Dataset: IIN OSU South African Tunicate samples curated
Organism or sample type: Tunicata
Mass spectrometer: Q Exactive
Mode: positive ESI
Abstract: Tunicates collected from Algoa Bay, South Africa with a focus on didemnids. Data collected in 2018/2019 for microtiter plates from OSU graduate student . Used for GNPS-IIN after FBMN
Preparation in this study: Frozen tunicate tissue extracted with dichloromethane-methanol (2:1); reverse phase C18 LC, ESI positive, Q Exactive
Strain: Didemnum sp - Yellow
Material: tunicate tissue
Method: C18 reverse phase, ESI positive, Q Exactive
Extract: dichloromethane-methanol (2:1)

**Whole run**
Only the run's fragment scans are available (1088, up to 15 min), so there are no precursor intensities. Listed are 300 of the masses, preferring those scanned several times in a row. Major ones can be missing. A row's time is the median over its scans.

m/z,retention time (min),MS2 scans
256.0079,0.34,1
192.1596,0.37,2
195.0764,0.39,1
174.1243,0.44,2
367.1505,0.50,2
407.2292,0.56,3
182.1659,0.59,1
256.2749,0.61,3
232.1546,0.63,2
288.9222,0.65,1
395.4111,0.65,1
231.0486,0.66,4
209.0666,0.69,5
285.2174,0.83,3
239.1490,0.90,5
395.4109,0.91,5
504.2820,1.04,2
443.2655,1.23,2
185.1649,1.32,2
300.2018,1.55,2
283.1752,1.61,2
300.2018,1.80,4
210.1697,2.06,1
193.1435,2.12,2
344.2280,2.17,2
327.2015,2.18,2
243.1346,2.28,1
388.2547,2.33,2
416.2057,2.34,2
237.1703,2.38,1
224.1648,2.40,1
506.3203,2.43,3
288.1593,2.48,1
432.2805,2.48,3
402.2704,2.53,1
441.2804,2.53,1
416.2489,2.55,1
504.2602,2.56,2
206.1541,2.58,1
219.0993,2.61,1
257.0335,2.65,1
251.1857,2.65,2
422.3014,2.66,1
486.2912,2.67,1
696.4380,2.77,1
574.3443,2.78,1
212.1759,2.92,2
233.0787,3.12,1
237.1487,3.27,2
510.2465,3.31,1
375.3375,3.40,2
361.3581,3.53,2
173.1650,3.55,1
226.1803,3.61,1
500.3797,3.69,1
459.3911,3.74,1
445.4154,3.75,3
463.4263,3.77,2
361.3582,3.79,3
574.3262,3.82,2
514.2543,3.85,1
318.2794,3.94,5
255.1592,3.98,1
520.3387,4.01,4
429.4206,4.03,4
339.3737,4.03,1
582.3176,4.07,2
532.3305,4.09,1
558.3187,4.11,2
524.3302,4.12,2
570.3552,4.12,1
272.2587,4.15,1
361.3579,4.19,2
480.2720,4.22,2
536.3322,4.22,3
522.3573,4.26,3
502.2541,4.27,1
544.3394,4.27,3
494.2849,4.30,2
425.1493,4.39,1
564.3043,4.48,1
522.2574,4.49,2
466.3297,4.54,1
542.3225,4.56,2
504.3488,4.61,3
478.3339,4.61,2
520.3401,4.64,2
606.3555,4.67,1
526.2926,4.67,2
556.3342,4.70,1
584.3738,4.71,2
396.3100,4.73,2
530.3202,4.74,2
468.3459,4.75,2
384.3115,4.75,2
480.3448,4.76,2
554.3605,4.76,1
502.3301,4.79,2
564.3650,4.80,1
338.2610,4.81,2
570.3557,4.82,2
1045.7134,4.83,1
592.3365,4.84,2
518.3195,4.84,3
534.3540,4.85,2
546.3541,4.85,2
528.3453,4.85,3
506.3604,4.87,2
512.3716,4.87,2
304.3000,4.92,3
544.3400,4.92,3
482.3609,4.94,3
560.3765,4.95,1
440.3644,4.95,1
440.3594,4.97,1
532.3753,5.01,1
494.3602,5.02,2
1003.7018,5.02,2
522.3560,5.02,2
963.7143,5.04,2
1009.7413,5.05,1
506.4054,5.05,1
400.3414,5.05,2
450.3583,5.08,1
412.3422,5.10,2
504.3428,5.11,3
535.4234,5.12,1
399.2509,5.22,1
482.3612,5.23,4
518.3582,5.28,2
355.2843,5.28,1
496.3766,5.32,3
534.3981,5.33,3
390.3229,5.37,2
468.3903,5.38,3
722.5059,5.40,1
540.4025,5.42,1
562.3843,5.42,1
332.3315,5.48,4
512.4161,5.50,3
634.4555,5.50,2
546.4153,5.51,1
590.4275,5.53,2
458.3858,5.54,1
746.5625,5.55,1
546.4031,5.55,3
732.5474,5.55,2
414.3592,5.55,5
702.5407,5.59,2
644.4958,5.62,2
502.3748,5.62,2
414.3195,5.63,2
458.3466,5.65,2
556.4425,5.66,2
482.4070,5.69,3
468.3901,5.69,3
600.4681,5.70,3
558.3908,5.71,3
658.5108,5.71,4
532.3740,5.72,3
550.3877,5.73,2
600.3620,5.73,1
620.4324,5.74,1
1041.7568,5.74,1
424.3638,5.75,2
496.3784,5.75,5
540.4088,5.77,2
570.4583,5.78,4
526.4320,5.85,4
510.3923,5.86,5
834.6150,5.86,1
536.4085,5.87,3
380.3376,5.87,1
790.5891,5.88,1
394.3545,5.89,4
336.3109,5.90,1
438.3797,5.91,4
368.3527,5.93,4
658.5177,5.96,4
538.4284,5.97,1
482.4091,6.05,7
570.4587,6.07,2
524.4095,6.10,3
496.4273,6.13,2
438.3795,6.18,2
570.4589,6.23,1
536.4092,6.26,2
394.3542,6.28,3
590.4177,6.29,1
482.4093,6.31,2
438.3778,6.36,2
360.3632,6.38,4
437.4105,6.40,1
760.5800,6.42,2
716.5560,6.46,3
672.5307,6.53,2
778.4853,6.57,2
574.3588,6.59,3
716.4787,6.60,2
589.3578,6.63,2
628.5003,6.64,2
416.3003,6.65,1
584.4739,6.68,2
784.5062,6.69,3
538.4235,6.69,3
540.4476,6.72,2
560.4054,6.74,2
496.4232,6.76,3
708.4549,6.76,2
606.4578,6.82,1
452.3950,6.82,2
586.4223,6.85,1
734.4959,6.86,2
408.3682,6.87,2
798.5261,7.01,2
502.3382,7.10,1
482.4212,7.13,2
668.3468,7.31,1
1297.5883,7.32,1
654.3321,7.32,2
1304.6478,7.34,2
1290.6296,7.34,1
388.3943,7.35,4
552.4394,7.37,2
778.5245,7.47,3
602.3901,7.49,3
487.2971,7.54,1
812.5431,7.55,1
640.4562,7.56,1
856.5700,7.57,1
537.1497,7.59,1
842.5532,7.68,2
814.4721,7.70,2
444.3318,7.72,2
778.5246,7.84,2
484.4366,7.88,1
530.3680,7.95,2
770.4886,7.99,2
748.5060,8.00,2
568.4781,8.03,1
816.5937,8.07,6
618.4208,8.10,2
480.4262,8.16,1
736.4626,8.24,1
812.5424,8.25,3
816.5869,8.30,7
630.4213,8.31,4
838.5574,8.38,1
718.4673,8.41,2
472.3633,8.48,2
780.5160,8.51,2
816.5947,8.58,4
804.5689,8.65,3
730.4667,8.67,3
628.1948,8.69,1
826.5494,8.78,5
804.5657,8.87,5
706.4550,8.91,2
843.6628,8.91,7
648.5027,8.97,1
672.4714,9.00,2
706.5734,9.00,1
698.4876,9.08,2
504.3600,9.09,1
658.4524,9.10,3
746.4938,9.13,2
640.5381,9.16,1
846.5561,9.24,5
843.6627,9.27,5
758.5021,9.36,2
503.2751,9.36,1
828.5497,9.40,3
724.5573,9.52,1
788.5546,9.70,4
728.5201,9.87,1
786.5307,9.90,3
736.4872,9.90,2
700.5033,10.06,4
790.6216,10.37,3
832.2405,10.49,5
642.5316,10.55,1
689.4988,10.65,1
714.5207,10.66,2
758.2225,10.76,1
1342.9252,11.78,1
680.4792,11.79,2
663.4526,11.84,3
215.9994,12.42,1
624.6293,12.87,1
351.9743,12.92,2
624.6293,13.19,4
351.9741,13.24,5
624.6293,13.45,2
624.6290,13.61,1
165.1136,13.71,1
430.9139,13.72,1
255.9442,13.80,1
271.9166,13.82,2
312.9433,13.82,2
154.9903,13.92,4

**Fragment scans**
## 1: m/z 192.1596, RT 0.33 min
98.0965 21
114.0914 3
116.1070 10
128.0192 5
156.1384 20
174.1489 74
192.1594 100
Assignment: Putatively Triisopropanolamine (C9H21NO3, [M+H]+): CC(O)CN(CC(C)O)CC(C)O.
Peaks: 98.0965: C6H12N+ | 114.0914: C6H12NO+ | 116.1070: C6H14NO+ | 156.1384: C9H18NO+ | 174.1489: C9H20NO2+ | 192.1594: C9H22NO3+ (precursor)

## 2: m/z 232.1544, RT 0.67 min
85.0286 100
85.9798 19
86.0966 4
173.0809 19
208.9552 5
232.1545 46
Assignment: acylcarnitine; CAR 4:0; C11H21NO4; [M+H]+. The spectrum gives chain length, not branching or attachment site.
Peaks: 85.0286: C4H5O2+ | 86.0966: C5H12N+ | 173.0809: C8H13O4+ | 232.1545: C11H22NO4+ (precursor)

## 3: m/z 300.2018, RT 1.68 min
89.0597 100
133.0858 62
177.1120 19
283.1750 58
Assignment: C12H26O7, seen as [M+NH4]+; assigned to Hexaethylene glycol, OCCOCCOCCOCCOCCOCCO.
Ranked candidates for C12H26O7 [M+NH4]+: Hexaethylene glycol, OCCOCCOCCOCCOCCOCCO, p=0.95 | none of these, p=0.05
Peaks: 89.0597: C4H9O2+ (*CCOCCO) | 133.0858: C6H13O3+ (*CCOCCOCCO) | 283.1750: C12H27O7+

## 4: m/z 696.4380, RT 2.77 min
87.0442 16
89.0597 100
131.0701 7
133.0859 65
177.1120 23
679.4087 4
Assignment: Likely HO-PEG15-OH, OCCOCCOCCOCCOCCOCCOCCOCCOCCOCCOCCOCCOCCOCCOCCO (C30H62O16, [M+NH4]+).
Ranked candidates for C30H62O16 [M+NH4]+: HO-PEG15-OH, OCCOCCOCCOCCOCCOCCOCCOCCOCCOCCOCCOCCOCCOCCOCCO, p=0.89 | none of these, p=0.11
Peaks: 87.0442: C4H7O2+ | 89.0597: C4H9O2+ (*CCOCCO) | 131.0701: C6H11O3+ | 133.0859: C6H13O3+ (*CCOCCOCCO) | 177.1120: C8H17O4+ (*CCOCCOCCOCCO) | 679.4087: C30H63O16+

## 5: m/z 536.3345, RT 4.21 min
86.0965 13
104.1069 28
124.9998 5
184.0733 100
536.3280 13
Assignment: A weak lead: LPC 18:2;O, C26H50NO8P, [M+H]+.
Peaks: 86.0965: C5H12N+ | 104.1069: C5H14NO+ | 124.9998: C2H6O4P+

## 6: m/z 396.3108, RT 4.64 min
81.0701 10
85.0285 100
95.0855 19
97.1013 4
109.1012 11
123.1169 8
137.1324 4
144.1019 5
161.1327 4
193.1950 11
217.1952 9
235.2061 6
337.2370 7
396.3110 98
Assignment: acylcarnitine; CAR 16:2; C23H41NO4; [M+H]+.
Peaks: 81.0701: C6H9+ | 85.0285: C4H5O2+ | 95.0855: C7H11+ | 97.1013: C7H13+ | 109.1012: C8H13+ | 123.1169: C9H15+ | 137.1324: C10H17+ | 144.1019: C7H14NO2+ | 161.1327: C12H17+ | 193.1950: C14H25+ | 217.1952: C16H25+ | 235.2061: C16H27O+ | 337.2370: C20H33O4+ | 396.3110: C23H42NO4+ (precursor)

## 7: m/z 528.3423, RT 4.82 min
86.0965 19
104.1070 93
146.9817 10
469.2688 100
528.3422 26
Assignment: Likely the lipid LPC O-18:2 (C26H52NO6P, [M+Na]+).
Peaks: 86.0965: C5H12N+ | 104.1070: C5H14NO+ | 146.9817: C2H5NaO4P+ | 469.2688: C23H43NaO6P+ | 528.3422: C26H52NNaO6P+ (precursor)

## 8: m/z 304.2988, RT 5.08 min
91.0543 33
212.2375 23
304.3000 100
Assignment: Benzododecinium, CCCCCCCCCCCC[N+](C)(C)Cc1ccccc1 or a close isomer (C21H38N, [M]+).
Peaks: 91.0543: C7H7+ | 212.2375: C14H30N+ | 304.3000: C21H38N+ (precursor)

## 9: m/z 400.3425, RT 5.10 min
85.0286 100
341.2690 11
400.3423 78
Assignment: Lipid: CAR 16:0 (C23H45NO4, [M+H]+).
Peaks: 85.0286: C4H5O2+ | 341.2690: C20H37O4+ | 400.3423: C23H46NO4+ (precursor)

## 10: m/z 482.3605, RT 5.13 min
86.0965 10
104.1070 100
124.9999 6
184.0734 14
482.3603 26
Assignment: Likely the lipid LPC O-16:0 (C24H52NO6P, [M+H]+).
Peaks: 86.0965: C5H12N+ | 104.1070: C5H14NO+ | 124.9999: C2H6O4P+ | 482.3603: C24H53NO6P+ (precursor)

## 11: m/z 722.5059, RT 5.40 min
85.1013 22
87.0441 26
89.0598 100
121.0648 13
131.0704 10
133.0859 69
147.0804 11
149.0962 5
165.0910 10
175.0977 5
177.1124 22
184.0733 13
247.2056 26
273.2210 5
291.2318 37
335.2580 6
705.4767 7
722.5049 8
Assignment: [M+NH4]+ of C37H68O12; a weak lead is CCCCCCCCCc1ccc(OCCOCCOCCOCCOCCOCCOCCOCCOCCOCCOCCO)cc1 or something close to it. Likely class: Phenol ethers.
Ranked candidates for C37H68O12 [M+NH4]+: CCCCCCCCCc1ccc(OCCOCCOCCOCCOCCOCCOCCOCCOCCOCCOCCO)cc1, p=0.37 | CCCCCCC(C)(C)c1ccc(OCCOCCOCCOCCOCCOCCOCCOCCOCCOCCOCCO)cc1, p=0.11 | CCC(C)CCC(CC)c1ccc(OCCOCCOCCOCCOCCOCCOCCOCCOCCOCCOCCO)cc1, p=0.06 | none of these, p=0.46
Peaks: 85.1013: C6H13+ | 87.0441: C4H7O2+ | 89.0598: C4H9O2+ | 121.0648: C8H9O+ | 131.0704: C6H11O3+ | 133.0859: C6H13O3+ | 147.0804: C10H11O+ | 149.0962: C10H13O+ | 165.0910: C10H13O2+ | 177.1124: C8H17O4+ | 247.2056: C17H27O+ | 273.2210: C19H29O+ | 291.2318: C19H31O2+ | 335.2580: C21H35O3+ | 705.4767: C37H69O12+ | 722.5049: C37H72NO12+ (precursor)

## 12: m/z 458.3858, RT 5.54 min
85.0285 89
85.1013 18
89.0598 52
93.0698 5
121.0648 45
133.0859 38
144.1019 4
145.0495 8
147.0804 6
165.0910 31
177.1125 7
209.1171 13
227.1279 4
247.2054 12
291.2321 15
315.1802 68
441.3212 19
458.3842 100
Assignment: Lipid: CAR 19:0;O (C26H51NO5, [M+H]+). The places of the oxygens and of any double bond are not determined.
Peaks: 85.0285: C4H5O2+ | 85.1013: C6H13+ | 93.0698: C7H9+ | 121.0648: C8H9O+ | 144.1019: C7H14NO2+ | 145.0495: C6H9O4+ | 147.0804: C10H11O+ | 165.0910: C10H13O2+ | 209.1171: C12H17O3+ | 227.1279: C12H19O4+ | 247.2054: C17H27O+ | 458.3842: C26H52NO5+ (precursor)

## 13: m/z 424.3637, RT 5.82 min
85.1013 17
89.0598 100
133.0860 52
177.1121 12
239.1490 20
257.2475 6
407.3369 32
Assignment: [M+NH4]+ of C22H46O6; probably Laureth-5, CCCCCCCCCCCCOCCOCCOCCOCCOCCO or a near isomer. Likely class: Organooxygen compounds.
Peaks: 85.1013: C6H13+ | 239.1490: C10H23O6+ | 407.3369: C22H47O6+

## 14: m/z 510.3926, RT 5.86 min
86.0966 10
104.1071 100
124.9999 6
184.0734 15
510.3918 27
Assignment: Likely the lipid LPC O-18:0 (C26H56NO6P, [M+H]+).
Peaks: 86.0966: C5H12N+ | 104.1071: C5H14NO+ | 124.9999: C2H6O4P+ | 510.3918: C26H57NO6P+ (precursor)

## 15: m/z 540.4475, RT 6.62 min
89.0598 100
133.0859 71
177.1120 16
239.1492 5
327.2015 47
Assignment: [M+NH4]+ of C28H58O8; a weak lead is CCCCCCCCCCCCCCOCCOCCOCCOCCOCCOCCOCCO or something close to it. Likely class: Organooxygen compounds.
Peaks: 239.1492: C10H23O6+ | 327.2015: C14H31O8+

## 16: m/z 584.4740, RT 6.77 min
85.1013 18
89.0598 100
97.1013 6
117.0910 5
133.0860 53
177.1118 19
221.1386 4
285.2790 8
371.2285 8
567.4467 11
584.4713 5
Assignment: [M+NH4]+ of C30H62O9; a weak lead is CCCCCCCCCCCCCCOCCOCCOCCOCCOCCOCCOCCOCCO or something close to it. Likely class: Organooxygen compounds.
Peaks: 85.1013: C6H13+ | 89.0598: C4H9O2+ | 97.1013: C7H13+ | 117.0910: C6H13O2+ | 133.0860: C6H13O3+ | 177.1118: C8H17O4+ | 221.1386: C10H21O5+ | 285.2790: C18H37O2+ | 371.2285: C16H35O9+ | 567.4467: C30H63O9+ | 584.4713: C30H66NO9+ (precursor)

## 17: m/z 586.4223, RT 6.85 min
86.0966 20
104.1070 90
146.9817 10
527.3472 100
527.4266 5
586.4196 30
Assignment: Likely the lipid LPC O-22:1 (C30H62NO6P, [M+Na]+).
Peaks: 86.0966: C5H12N+ | 104.1070: C5H14NO+ | 146.9817: C2H5NaO4P+ | 527.3472: C27H53NaO6P+ | 586.4196: C30H62NNaO6P+ (precursor)

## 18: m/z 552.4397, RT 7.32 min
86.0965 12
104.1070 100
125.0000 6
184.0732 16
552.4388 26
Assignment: A weak lead: LPC O-21:0, C29H62NO6P, [M+H]+.
Peaks: 86.0965: C5H12N+ | 104.1070: C5H14NO+ | 125.0000: C2H6O4P+ | 552.4388: C29H63NO6P+ (precursor)

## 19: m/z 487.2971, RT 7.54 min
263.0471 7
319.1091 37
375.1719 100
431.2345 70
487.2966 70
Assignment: [M+H]+ of C29H43O4P; best candidate, uncertain: CC(C)(C)c1cc2c(c(C(C)(C)C)c1)OP(=O)(O)Oc1c(cc(C(C)(C)C)cc1C(C)(C)C)C2. Likely class: Organic phosphoric acids and derivatives.
Ranked candidates for C29H43O4P [M+H]+: CC(C)(C)c1cc2c(c(C(C)(C)C)c1)OP(=O)(O)Oc1c(cc(C(C)(C)C)cc1C(C)(C)C)C2, p=0.53 | CC(C)(C)c1ccc2c(C(C)(C)C)c1Cc1c(C(C)(C)C)ccc(c1C(C)(C)C)OP(=O)(O)O2, p=0.04 | COP1(=O)Oc2c(cc(C(C)(C)C)cc2C(C)(C)C)-c2cc(C(C)(C)C)cc(C(C)(C)C)c2O1, p=0.04 | CC(C)(C)c1cc2c(c(C(C)(C)C)c1)Cc1c(cc(C(C)(C)C)cc1C(C)(C)C)OP(=O)(O)O2, p=0.04 | none of these, p=0.35
Peaks: 263.0471: C13H12O4P+ | 319.1091: C17H20O4P+ | 375.1719: C21H28O4P+ | 431.2345: C25H36O4P+ | 487.2966: C29H44O4P+ (precursor)

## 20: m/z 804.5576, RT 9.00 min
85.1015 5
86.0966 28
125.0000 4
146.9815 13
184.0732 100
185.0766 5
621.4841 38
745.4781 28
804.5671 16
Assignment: Lipid PC 38:7 (C46H78NO8P, [M+H]+); chains and positions are not fixed.
Peaks: 85.1015: C6H13+ | 86.0966: C5H12N+ | 125.0000: C2H6O4P+ | 621.4841: C34H70O7P+ | 745.4781: C43H70O8P+

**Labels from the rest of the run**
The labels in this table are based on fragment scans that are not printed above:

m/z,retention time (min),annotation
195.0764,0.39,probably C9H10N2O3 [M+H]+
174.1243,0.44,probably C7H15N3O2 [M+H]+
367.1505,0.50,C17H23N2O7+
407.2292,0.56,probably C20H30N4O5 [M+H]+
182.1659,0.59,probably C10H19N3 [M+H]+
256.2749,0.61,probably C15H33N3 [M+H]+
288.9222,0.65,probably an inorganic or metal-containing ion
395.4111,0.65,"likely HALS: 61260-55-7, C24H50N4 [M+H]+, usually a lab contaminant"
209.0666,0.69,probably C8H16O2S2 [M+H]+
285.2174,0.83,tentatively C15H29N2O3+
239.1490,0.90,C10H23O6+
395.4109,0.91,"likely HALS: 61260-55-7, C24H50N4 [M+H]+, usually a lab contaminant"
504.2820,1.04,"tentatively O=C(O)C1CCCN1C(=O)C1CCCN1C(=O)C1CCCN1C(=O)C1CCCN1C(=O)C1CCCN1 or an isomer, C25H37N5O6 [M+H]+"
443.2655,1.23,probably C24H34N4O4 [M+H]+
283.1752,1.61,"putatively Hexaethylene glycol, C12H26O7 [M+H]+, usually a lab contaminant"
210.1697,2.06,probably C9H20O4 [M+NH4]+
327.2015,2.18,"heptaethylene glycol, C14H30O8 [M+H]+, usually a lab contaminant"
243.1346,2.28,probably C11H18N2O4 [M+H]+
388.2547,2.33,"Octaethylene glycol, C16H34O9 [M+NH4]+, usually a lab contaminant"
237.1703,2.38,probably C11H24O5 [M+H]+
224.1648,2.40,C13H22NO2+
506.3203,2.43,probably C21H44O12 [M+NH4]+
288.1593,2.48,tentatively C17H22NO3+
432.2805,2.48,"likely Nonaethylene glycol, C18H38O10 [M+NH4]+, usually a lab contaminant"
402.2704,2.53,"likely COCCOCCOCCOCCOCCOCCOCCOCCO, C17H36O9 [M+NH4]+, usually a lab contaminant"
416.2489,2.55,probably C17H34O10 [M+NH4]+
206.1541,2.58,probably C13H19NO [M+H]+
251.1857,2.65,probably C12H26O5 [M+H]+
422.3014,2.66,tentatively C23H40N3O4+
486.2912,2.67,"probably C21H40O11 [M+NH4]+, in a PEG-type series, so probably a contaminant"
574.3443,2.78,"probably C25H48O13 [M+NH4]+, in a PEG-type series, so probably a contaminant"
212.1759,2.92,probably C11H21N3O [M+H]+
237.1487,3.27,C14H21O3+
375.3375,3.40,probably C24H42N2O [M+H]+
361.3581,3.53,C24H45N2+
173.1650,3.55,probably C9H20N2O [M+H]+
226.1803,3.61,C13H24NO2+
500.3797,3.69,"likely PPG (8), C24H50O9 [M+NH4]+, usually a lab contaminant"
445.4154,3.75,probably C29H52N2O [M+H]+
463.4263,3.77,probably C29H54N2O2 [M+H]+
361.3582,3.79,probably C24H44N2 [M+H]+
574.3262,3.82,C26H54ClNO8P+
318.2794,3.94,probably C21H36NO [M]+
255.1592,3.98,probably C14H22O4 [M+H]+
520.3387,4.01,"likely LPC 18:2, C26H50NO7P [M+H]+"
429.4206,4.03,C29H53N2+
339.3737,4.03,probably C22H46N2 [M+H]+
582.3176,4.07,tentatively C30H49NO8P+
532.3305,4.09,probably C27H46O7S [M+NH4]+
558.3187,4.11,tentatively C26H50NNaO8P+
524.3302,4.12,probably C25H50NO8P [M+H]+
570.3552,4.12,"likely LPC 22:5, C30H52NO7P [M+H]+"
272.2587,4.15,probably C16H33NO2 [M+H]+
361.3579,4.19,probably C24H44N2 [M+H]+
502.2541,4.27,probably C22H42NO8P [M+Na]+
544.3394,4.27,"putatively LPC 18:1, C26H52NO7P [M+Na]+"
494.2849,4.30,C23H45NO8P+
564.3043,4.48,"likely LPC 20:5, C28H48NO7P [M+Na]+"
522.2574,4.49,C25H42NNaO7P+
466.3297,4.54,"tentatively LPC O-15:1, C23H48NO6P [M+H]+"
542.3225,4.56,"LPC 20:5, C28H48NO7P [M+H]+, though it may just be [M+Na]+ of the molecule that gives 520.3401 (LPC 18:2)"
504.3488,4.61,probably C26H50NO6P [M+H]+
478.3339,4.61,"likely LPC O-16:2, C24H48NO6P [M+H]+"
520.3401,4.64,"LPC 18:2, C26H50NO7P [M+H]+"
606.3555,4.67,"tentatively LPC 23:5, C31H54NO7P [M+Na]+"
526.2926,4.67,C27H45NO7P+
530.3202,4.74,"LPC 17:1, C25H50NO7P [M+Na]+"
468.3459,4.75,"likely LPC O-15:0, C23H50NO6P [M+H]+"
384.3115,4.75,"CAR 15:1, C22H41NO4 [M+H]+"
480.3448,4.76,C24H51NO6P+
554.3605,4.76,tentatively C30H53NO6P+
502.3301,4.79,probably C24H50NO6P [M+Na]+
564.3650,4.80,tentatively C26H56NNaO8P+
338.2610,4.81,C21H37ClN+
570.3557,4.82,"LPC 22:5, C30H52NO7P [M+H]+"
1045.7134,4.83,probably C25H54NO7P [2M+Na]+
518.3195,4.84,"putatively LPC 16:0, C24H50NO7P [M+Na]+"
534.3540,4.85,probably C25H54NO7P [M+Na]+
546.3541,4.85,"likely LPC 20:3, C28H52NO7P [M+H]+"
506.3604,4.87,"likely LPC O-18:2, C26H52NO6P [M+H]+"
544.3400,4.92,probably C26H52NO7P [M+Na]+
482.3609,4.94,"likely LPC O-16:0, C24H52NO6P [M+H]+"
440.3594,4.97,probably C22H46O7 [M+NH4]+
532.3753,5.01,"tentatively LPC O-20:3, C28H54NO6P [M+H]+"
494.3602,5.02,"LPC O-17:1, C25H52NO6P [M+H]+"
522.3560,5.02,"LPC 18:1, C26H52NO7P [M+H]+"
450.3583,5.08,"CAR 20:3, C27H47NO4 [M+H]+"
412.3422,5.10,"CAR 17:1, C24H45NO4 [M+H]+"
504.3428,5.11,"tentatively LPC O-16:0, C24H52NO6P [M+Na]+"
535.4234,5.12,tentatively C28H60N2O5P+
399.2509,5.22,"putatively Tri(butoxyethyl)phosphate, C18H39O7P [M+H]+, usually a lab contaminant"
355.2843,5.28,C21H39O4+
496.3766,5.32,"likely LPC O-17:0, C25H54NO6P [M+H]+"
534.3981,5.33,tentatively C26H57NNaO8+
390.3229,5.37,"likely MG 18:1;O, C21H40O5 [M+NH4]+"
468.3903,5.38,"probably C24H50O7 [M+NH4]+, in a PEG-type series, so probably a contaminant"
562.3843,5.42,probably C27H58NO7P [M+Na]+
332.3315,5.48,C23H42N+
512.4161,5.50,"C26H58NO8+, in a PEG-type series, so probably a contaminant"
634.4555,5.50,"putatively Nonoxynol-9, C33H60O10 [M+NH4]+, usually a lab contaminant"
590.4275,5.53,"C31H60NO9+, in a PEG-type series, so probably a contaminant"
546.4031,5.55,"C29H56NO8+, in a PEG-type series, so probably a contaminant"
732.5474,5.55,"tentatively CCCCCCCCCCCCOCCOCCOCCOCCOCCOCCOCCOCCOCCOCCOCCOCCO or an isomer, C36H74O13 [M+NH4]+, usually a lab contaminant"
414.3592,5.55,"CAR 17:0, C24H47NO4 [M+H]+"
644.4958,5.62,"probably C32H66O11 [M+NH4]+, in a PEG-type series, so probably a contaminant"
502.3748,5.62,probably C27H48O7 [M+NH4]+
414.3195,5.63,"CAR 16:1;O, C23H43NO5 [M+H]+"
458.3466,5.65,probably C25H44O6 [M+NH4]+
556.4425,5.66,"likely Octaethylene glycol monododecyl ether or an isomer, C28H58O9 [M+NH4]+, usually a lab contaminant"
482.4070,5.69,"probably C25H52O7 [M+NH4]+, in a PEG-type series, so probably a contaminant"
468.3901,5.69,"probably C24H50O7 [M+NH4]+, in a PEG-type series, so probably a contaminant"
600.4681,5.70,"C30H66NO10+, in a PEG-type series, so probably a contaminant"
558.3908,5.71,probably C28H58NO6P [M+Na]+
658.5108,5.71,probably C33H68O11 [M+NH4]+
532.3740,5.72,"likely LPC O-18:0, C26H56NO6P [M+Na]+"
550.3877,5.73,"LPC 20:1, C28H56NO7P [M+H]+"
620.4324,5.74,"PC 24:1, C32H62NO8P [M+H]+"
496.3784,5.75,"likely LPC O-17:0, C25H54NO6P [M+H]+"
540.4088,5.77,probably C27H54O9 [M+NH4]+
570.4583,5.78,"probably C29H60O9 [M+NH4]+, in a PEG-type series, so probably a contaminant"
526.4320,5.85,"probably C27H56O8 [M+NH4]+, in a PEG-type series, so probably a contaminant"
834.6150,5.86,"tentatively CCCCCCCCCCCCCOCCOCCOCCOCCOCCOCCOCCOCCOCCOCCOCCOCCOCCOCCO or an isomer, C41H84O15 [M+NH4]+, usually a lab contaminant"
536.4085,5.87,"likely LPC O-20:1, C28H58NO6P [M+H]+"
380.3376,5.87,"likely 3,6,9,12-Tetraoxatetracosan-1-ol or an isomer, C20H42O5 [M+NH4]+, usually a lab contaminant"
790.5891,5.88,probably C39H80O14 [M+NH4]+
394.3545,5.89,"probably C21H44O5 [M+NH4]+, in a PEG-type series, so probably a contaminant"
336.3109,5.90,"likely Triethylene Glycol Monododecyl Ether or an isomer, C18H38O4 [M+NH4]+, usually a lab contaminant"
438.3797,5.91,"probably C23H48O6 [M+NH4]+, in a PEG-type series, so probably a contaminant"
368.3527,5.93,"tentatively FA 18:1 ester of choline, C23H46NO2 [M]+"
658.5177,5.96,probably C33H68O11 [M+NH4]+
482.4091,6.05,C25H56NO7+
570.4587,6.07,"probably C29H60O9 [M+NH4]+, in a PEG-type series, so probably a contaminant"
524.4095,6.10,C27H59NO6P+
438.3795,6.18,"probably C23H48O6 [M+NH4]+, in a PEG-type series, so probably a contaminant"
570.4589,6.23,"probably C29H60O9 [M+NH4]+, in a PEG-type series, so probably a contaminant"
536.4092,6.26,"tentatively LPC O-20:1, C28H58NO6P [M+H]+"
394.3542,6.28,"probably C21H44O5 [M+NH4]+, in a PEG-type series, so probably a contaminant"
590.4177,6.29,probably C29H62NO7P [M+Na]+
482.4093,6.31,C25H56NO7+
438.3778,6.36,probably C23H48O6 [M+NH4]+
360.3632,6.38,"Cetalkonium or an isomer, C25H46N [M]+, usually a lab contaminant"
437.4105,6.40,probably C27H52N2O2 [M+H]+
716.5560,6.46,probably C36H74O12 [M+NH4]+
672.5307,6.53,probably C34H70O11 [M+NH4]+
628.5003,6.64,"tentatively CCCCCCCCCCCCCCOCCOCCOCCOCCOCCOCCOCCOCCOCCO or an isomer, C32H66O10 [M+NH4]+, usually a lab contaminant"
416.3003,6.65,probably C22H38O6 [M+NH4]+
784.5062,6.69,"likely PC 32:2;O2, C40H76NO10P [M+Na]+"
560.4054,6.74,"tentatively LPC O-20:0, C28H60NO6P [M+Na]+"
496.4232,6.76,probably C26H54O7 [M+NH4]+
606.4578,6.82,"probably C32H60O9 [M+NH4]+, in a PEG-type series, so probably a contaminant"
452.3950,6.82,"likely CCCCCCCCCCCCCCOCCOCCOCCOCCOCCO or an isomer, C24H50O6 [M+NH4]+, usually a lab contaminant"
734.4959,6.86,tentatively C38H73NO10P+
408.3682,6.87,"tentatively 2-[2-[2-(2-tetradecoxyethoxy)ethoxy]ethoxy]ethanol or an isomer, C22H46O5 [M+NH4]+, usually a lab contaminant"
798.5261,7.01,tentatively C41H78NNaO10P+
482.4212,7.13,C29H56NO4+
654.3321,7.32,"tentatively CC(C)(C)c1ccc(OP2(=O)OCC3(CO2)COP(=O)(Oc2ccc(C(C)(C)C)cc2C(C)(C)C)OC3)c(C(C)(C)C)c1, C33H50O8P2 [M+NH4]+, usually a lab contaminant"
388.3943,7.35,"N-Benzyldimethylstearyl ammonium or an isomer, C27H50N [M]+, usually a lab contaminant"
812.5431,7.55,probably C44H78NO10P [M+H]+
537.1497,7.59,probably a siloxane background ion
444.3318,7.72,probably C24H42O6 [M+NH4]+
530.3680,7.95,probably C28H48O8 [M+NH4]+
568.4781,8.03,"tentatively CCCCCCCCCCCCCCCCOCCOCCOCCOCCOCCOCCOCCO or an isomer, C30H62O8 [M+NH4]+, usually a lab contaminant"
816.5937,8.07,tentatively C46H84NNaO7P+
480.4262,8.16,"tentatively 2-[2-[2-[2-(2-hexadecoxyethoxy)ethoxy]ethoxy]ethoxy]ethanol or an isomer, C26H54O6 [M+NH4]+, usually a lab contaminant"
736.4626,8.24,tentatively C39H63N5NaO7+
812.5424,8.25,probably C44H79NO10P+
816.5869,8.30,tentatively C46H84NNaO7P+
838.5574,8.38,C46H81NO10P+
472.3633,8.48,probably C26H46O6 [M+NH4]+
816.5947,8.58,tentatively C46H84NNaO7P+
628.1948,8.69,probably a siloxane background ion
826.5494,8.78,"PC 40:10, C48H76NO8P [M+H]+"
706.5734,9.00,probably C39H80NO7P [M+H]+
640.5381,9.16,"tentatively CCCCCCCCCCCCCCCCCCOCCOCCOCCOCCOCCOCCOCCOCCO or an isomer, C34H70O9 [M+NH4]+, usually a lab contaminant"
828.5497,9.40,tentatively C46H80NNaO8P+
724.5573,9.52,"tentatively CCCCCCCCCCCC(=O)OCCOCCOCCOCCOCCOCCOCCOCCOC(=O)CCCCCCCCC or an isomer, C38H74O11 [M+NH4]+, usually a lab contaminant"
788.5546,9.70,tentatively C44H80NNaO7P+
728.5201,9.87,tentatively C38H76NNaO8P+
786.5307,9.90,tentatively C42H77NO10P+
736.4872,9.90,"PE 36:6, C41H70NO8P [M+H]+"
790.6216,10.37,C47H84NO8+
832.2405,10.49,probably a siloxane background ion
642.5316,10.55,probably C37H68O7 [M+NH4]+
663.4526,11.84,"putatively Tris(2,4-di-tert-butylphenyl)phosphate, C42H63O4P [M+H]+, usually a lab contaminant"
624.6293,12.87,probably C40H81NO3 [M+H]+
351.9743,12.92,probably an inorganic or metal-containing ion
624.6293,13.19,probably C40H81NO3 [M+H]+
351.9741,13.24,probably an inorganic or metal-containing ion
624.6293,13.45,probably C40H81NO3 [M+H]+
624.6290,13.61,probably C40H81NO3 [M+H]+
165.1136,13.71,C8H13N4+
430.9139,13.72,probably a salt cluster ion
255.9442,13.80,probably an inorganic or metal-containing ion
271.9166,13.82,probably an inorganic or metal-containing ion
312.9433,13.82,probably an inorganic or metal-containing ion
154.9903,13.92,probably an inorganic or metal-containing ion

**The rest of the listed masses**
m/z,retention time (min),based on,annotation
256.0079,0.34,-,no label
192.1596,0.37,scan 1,"putatively Triisopropanolamine, C9H21NO3 [M+H]+, usually a lab contaminant"
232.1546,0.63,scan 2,"CAR 4:0, C11H21NO4 [M+H]+"
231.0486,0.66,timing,probably [M+Na]+ of the molecule that gives 209.0666 (C8H16O2S2)
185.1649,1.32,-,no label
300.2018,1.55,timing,"probably [M+NH4]+ of the molecule that gives 283.1752 (putatively Hexaethylene glycol), usually a lab contaminant"
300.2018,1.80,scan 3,"Hexaethylene glycol, C12H26O7 [M+NH4]+, usually a lab contaminant"
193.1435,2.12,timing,probably [M+H]+ of the molecule that gives 210.1697 (C9H20O4)
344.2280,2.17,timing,"probably [M+NH4]+ of the molecule that gives 327.2015 (heptaethylene glycol), usually a lab contaminant"
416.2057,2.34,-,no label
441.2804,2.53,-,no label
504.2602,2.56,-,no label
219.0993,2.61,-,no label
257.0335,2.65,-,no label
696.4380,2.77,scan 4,"likely HO-PEG15-OH, C30H62O16 [M+NH4]+, usually a lab contaminant"
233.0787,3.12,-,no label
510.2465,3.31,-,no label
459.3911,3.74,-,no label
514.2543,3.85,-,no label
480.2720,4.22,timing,probably [M+H]+ of the molecule that gives 502.2541 (C22H42NO8P)
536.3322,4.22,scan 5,"tentatively LPC 18:2;O, C26H50NO8P [M+H]+"
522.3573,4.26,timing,probably [M+H]+ of the molecule that gives 544.3394 (putatively LPC 18:1)
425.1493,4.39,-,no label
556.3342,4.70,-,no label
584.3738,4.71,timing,probably [M+H]+ of the molecule that gives 606.3555 (tentatively LPC 23:5)
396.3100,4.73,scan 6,"CAR 16:2, C23H41NO4 [M+H]+"
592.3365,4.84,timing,probably [M+Na]+ of the molecule that gives 570.3557 (LPC 22:5)
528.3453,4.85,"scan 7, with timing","likely LPC O-18:2, C26H52NO6P [M+Na]+, though it may just be [M+H-H2O]+ of the molecule that gives 546.3541 (likely LPC 20:3)"
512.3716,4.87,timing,probably [M+H]+ of the molecule that gives 534.3540 (C25H54NO7P)
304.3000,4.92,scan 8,"Benzododecinium or an isomer, C21H38N [M]+, usually a lab contaminant"
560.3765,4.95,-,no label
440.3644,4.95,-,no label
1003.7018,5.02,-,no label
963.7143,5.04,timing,probably [2M+H]+ of the molecule that gives 504.3428 (tentatively LPC O-16:0)
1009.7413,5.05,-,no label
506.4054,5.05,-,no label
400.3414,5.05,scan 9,"CAR 16:0, C23H45NO4 [M+H]+"
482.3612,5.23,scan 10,"likely LPC O-16:0, C24H52NO6P [M+H]+"
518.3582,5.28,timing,probably [M+Na]+ of the molecule that gives 496.3766 (likely LPC O-17:0)
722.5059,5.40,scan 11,"tentatively CCCCCCCCCc1ccc(OCCOCCOCCOCCOCCOCCOCCOCCOCCOCCOCCO)cc1 or an isomer, C37H68O12 [M+NH4]+, usually a lab contaminant"
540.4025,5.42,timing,probably [M+H]+ of the molecule that gives 562.3843 (C27H58NO7P)
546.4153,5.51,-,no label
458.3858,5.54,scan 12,"CAR 19:0;O, C26H51NO5 [M+H]+"
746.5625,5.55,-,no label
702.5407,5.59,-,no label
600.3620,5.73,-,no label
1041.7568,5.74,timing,probably [2M+Na]+ of the molecule that gives 532.3740 (likely LPC O-18:0)
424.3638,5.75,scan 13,"likely Laureth-5 or an isomer, C22H46O6 [M+NH4]+, usually a lab contaminant"
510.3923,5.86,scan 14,"likely LPC O-18:0, C26H56NO6P [M+H]+"
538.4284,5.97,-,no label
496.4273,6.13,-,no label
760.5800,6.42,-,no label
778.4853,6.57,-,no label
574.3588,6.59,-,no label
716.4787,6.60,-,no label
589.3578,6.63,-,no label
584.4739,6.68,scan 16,"tentatively CCCCCCCCCCCCCCOCCOCCOCCOCCOCCOCCOCCOCCO or an isomer, C30H62O9 [M+NH4]+, usually a lab contaminant"
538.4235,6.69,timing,probably [M+H]+ of the molecule that gives 560.4054 (tentatively LPC O-20:0)
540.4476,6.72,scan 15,"tentatively CCCCCCCCCCCCCCOCCOCCOCCOCCOCCOCCOCCO or an isomer, C28H58O8 [M+NH4]+, usually a lab contaminant"
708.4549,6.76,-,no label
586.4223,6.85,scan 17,"likely LPC O-22:1, C30H62NO6P [M+Na]+"
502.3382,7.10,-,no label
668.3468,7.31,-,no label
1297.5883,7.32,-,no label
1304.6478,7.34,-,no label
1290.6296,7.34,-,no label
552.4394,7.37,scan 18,"tentatively LPC O-21:0, C29H62NO6P [M+H]+"
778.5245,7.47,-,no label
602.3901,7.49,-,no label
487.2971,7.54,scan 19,"tentatively CC(C)(C)c1cc2c(c(C(C)(C)C)c1)OP(=O)(O)Oc1c(cc(C(C)(C)C)cc1C(C)(C)C)C2, C29H43O4P [M+H]+, usually a lab contaminant"
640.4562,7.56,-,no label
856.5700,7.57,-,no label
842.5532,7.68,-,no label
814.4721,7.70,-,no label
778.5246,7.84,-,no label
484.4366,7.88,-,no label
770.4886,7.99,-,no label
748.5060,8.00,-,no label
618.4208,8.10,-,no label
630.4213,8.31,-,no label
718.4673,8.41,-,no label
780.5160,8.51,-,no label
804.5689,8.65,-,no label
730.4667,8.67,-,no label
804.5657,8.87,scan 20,"PC 38:7, C46H78NO8P [M+H]+"
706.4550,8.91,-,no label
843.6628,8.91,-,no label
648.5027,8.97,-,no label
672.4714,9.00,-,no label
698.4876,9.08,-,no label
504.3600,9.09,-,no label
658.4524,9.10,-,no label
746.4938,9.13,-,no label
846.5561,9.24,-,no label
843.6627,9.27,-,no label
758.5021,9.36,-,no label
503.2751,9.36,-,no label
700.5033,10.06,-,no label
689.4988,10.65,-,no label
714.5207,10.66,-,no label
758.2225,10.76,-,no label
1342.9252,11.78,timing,"probably [2M+NH4]+ of the molecule that gives 663.4526 (putatively Tris(2,4-di-tert-butylphenyl)phosphate), usually a lab contaminant"
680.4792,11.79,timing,"probably [M+NH4]+ of the molecule that gives 663.4526 (putatively Tris(2,4-di-tert-butylphenyl)phosphate), usually a lab contaminant"
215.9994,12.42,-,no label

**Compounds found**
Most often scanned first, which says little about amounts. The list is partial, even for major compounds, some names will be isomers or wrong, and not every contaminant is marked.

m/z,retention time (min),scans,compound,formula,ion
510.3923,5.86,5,likely LPC O-18:0,C26H56NO6P,[M+H]+
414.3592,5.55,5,CAR 17:0,C24H47NO4,[M+H]+
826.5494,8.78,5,PC 40:10,C48H76NO8P,[M+H]+
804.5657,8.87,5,PC 38:7,C46H78NO8P,[M+H]+
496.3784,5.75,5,likely LPC O-17:0,C25H54NO6P,[M+H]+
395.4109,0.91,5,"likely HALS: 61260-55-7, usually a lab contaminant",C24H50N4,[M+H]+
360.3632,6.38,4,"Cetalkonium or an isomer, usually a lab contaminant",C25H46N,[M]+
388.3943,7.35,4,"N-Benzyldimethylstearyl ammonium or an isomer, usually a lab contaminant",C27H50N,[M]+
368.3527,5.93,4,tentatively FA 18:1 ester of choline,C23H46NO2,[M]+
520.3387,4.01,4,likely LPC 18:2,C26H50NO7P,[M+H]+
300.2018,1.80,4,"Hexaethylene glycol, usually a lab contaminant",C12H26O7,[M+NH4]+
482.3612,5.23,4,likely LPC O-16:0,C24H52NO6P,[M+H]+
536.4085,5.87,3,likely LPC O-20:1,C28H58NO6P,[M+H]+
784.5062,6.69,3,likely PC 32:2;O2,C40H76NO10P,[M+Na]+
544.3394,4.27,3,putatively LPC 18:1,C26H52NO7P,[M+Na]+
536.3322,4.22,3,tentatively LPC 18:2;O,C26H50NO8P,[M+H]+
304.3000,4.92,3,"Benzododecinium or an isomer, usually a lab contaminant",C21H38N,[M]+
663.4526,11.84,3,"putatively Tris(2,4-di-tert-butylphenyl)phosphate, usually a lab contaminant",C42H63O4P,[M+H]+
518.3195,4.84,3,putatively LPC 16:0,C24H50NO7P,[M+Na]+
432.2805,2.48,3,"likely Nonaethylene glycol, usually a lab contaminant",C18H38O10,[M+NH4]+
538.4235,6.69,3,tentatively LPC O-20:0,C28H60NO6P,probably [M+H]+
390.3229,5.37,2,likely MG 18:1;O,C21H40O5,[M+NH4]+
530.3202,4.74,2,LPC 17:1,C25H50NO7P,[M+Na]+
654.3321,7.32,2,"tentatively CC(C)(C)c1ccc(OP2(=O)OCC3(CO2)COP(=O)(Oc2ccc(C(C)(C)C)cc2C(C)(C)C)OC3)c(C(C)(C)C)c1, usually a lab contaminant",C33H50O8P2,[M+NH4]+
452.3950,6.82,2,"likely CCCCCCCCCCCCCCOCCOCCOCCOCCOCCO or an isomer, usually a lab contaminant",C24H50O6,[M+NH4]+
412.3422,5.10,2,CAR 17:1,C24H45NO4,[M+H]+
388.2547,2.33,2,"Octaethylene glycol, usually a lab contaminant",C16H34O9,[M+NH4]+
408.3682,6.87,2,"tentatively 2-[2-[2-(2-tetradecoxyethoxy)ethoxy]ethoxy]ethanol or an isomer, usually a lab contaminant",C22H46O5,[M+NH4]+
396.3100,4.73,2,CAR 16:2,C23H41NO4,[M+H]+
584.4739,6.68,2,"tentatively CCCCCCCCCCCCCCOCCOCCOCCOCCOCCOCCOCCOCCO or an isomer, usually a lab contaminant",C30H62O9,[M+NH4]+
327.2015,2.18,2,"heptaethylene glycol, usually a lab contaminant",C14H30O8,[M+H]+
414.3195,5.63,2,CAR 16:1;O,C23H43NO5,[M+H]+
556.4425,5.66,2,"likely Octaethylene glycol monododecyl ether or an isomer, usually a lab contaminant",C28H58O9,[M+NH4]+
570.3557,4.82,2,LPC 22:5,C30H52NO7P,[M+H]+
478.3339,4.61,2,likely LPC O-16:2,C24H48NO6P,[M+H]+
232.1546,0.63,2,CAR 4:0,C11H21NO4,[M+H]+
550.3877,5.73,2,LPC 20:1,C28H56NO7P,[M+H]+
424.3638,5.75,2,"likely Laureth-5 or an isomer, usually a lab contaminant",C22H46O6,[M+NH4]+
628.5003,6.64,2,"tentatively CCCCCCCCCCCCCCOCCOCCOCCOCCOCCOCCOCCOCCOCCO or an isomer, usually a lab contaminant",C32H66O10,[M+NH4]+
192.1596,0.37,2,"putatively Triisopropanolamine, usually a lab contaminant",C9H21NO3,[M+H]+
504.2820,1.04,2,tentatively O=C(O)C1CCCN1C(=O)C1CCCN1C(=O)C1CCCN1C(=O)C1CCCN1C(=O)C1CCCN1 or an isomer,C25H37N5O6,[M+H]+
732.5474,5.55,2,"tentatively CCCCCCCCCCCCOCCOCCOCCOCCOCCOCCOCCOCCOCCOCCOCCOCCO or an isomer, usually a lab contaminant",C36H74O13,[M+NH4]+
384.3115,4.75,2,CAR 15:1,C22H41NO4,[M+H]+
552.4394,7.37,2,tentatively LPC O-21:0,C29H62NO6P,[M+H]+
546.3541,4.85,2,likely LPC 20:3,C28H52NO7P,[M+H]+
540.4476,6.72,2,"tentatively CCCCCCCCCCCCCCOCCOCCOCCOCCOCCOCCOCCO or an isomer, usually a lab contaminant",C28H58O8,[M+NH4]+
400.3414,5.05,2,CAR 16:0,C23H45NO4,[M+H]+
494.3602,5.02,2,LPC O-17:1,C25H52NO6P,[M+H]+
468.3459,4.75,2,likely LPC O-15:0,C23H50NO6P,[M+H]+
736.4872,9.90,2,PE 36:6,C41H70NO8P,[M+H]+
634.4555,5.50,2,"putatively Nonoxynol-9, usually a lab contaminant",C33H60O10,[M+NH4]+
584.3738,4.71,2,tentatively LPC 23:5,C31H54NO7P,probably [M+H]+
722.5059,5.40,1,"tentatively CCCCCCCCCc1ccc(OCCOCCOCCOCCOCCOCCOCCOCCOCCOCCOCCO)cc1 or an isomer, usually a lab contaminant",C37H68O12,[M+NH4]+
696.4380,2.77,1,"likely HO-PEG15-OH, usually a lab contaminant",C30H62O16,[M+NH4]+
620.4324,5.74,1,PC 24:1,C32H62NO8P,[M+H]+
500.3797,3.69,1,"likely PPG (8), usually a lab contaminant",C24H50O9,[M+NH4]+
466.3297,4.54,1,tentatively LPC O-15:1,C23H48NO6P,[M+H]+
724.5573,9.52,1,"tentatively CCCCCCCCCCCC(=O)OCCOCCOCCOCCOCCOCCOCCOCCOC(=O)CCCCCCCCC or an isomer, usually a lab contaminant",C38H74O11,[M+NH4]+
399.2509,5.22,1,"putatively Tri(butoxyethyl)phosphate, usually a lab contaminant",C18H39O7P,[M+H]+
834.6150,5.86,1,"tentatively CCCCCCCCCCCCCOCCOCCOCCOCCOCCOCCOCCOCCOCCOCCOCCOCCOCCOCCO or an isomer, usually a lab contaminant",C41H84O15,[M+NH4]+
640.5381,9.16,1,"tentatively CCCCCCCCCCCCCCCCCCOCCOCCOCCOCCOCCOCCOCCOCCO or an isomer, usually a lab contaminant",C34H70O9,[M+NH4]+
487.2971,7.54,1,"tentatively CC(C)(C)c1cc2c(c(C(C)(C)C)c1)OP(=O)(O)Oc1c(cc(C(C)(C)C)cc1C(C)(C)C)C2, usually a lab contaminant",C29H43O4P,[M+H]+
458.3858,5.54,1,CAR 19:0;O,C26H51NO5,[M+H]+
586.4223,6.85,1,likely LPC O-22:1,C30H62NO6P,[M+Na]+
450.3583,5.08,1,CAR 20:3,C27H47NO4,[M+H]+
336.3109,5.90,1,"likely Triethylene Glycol Monododecyl Ether or an isomer, usually a lab contaminant",C18H38O4,[M+NH4]+
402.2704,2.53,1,"likely COCCOCCOCCOCCOCCOCCOCCOCCO, usually a lab contaminant",C17H36O9,[M+NH4]+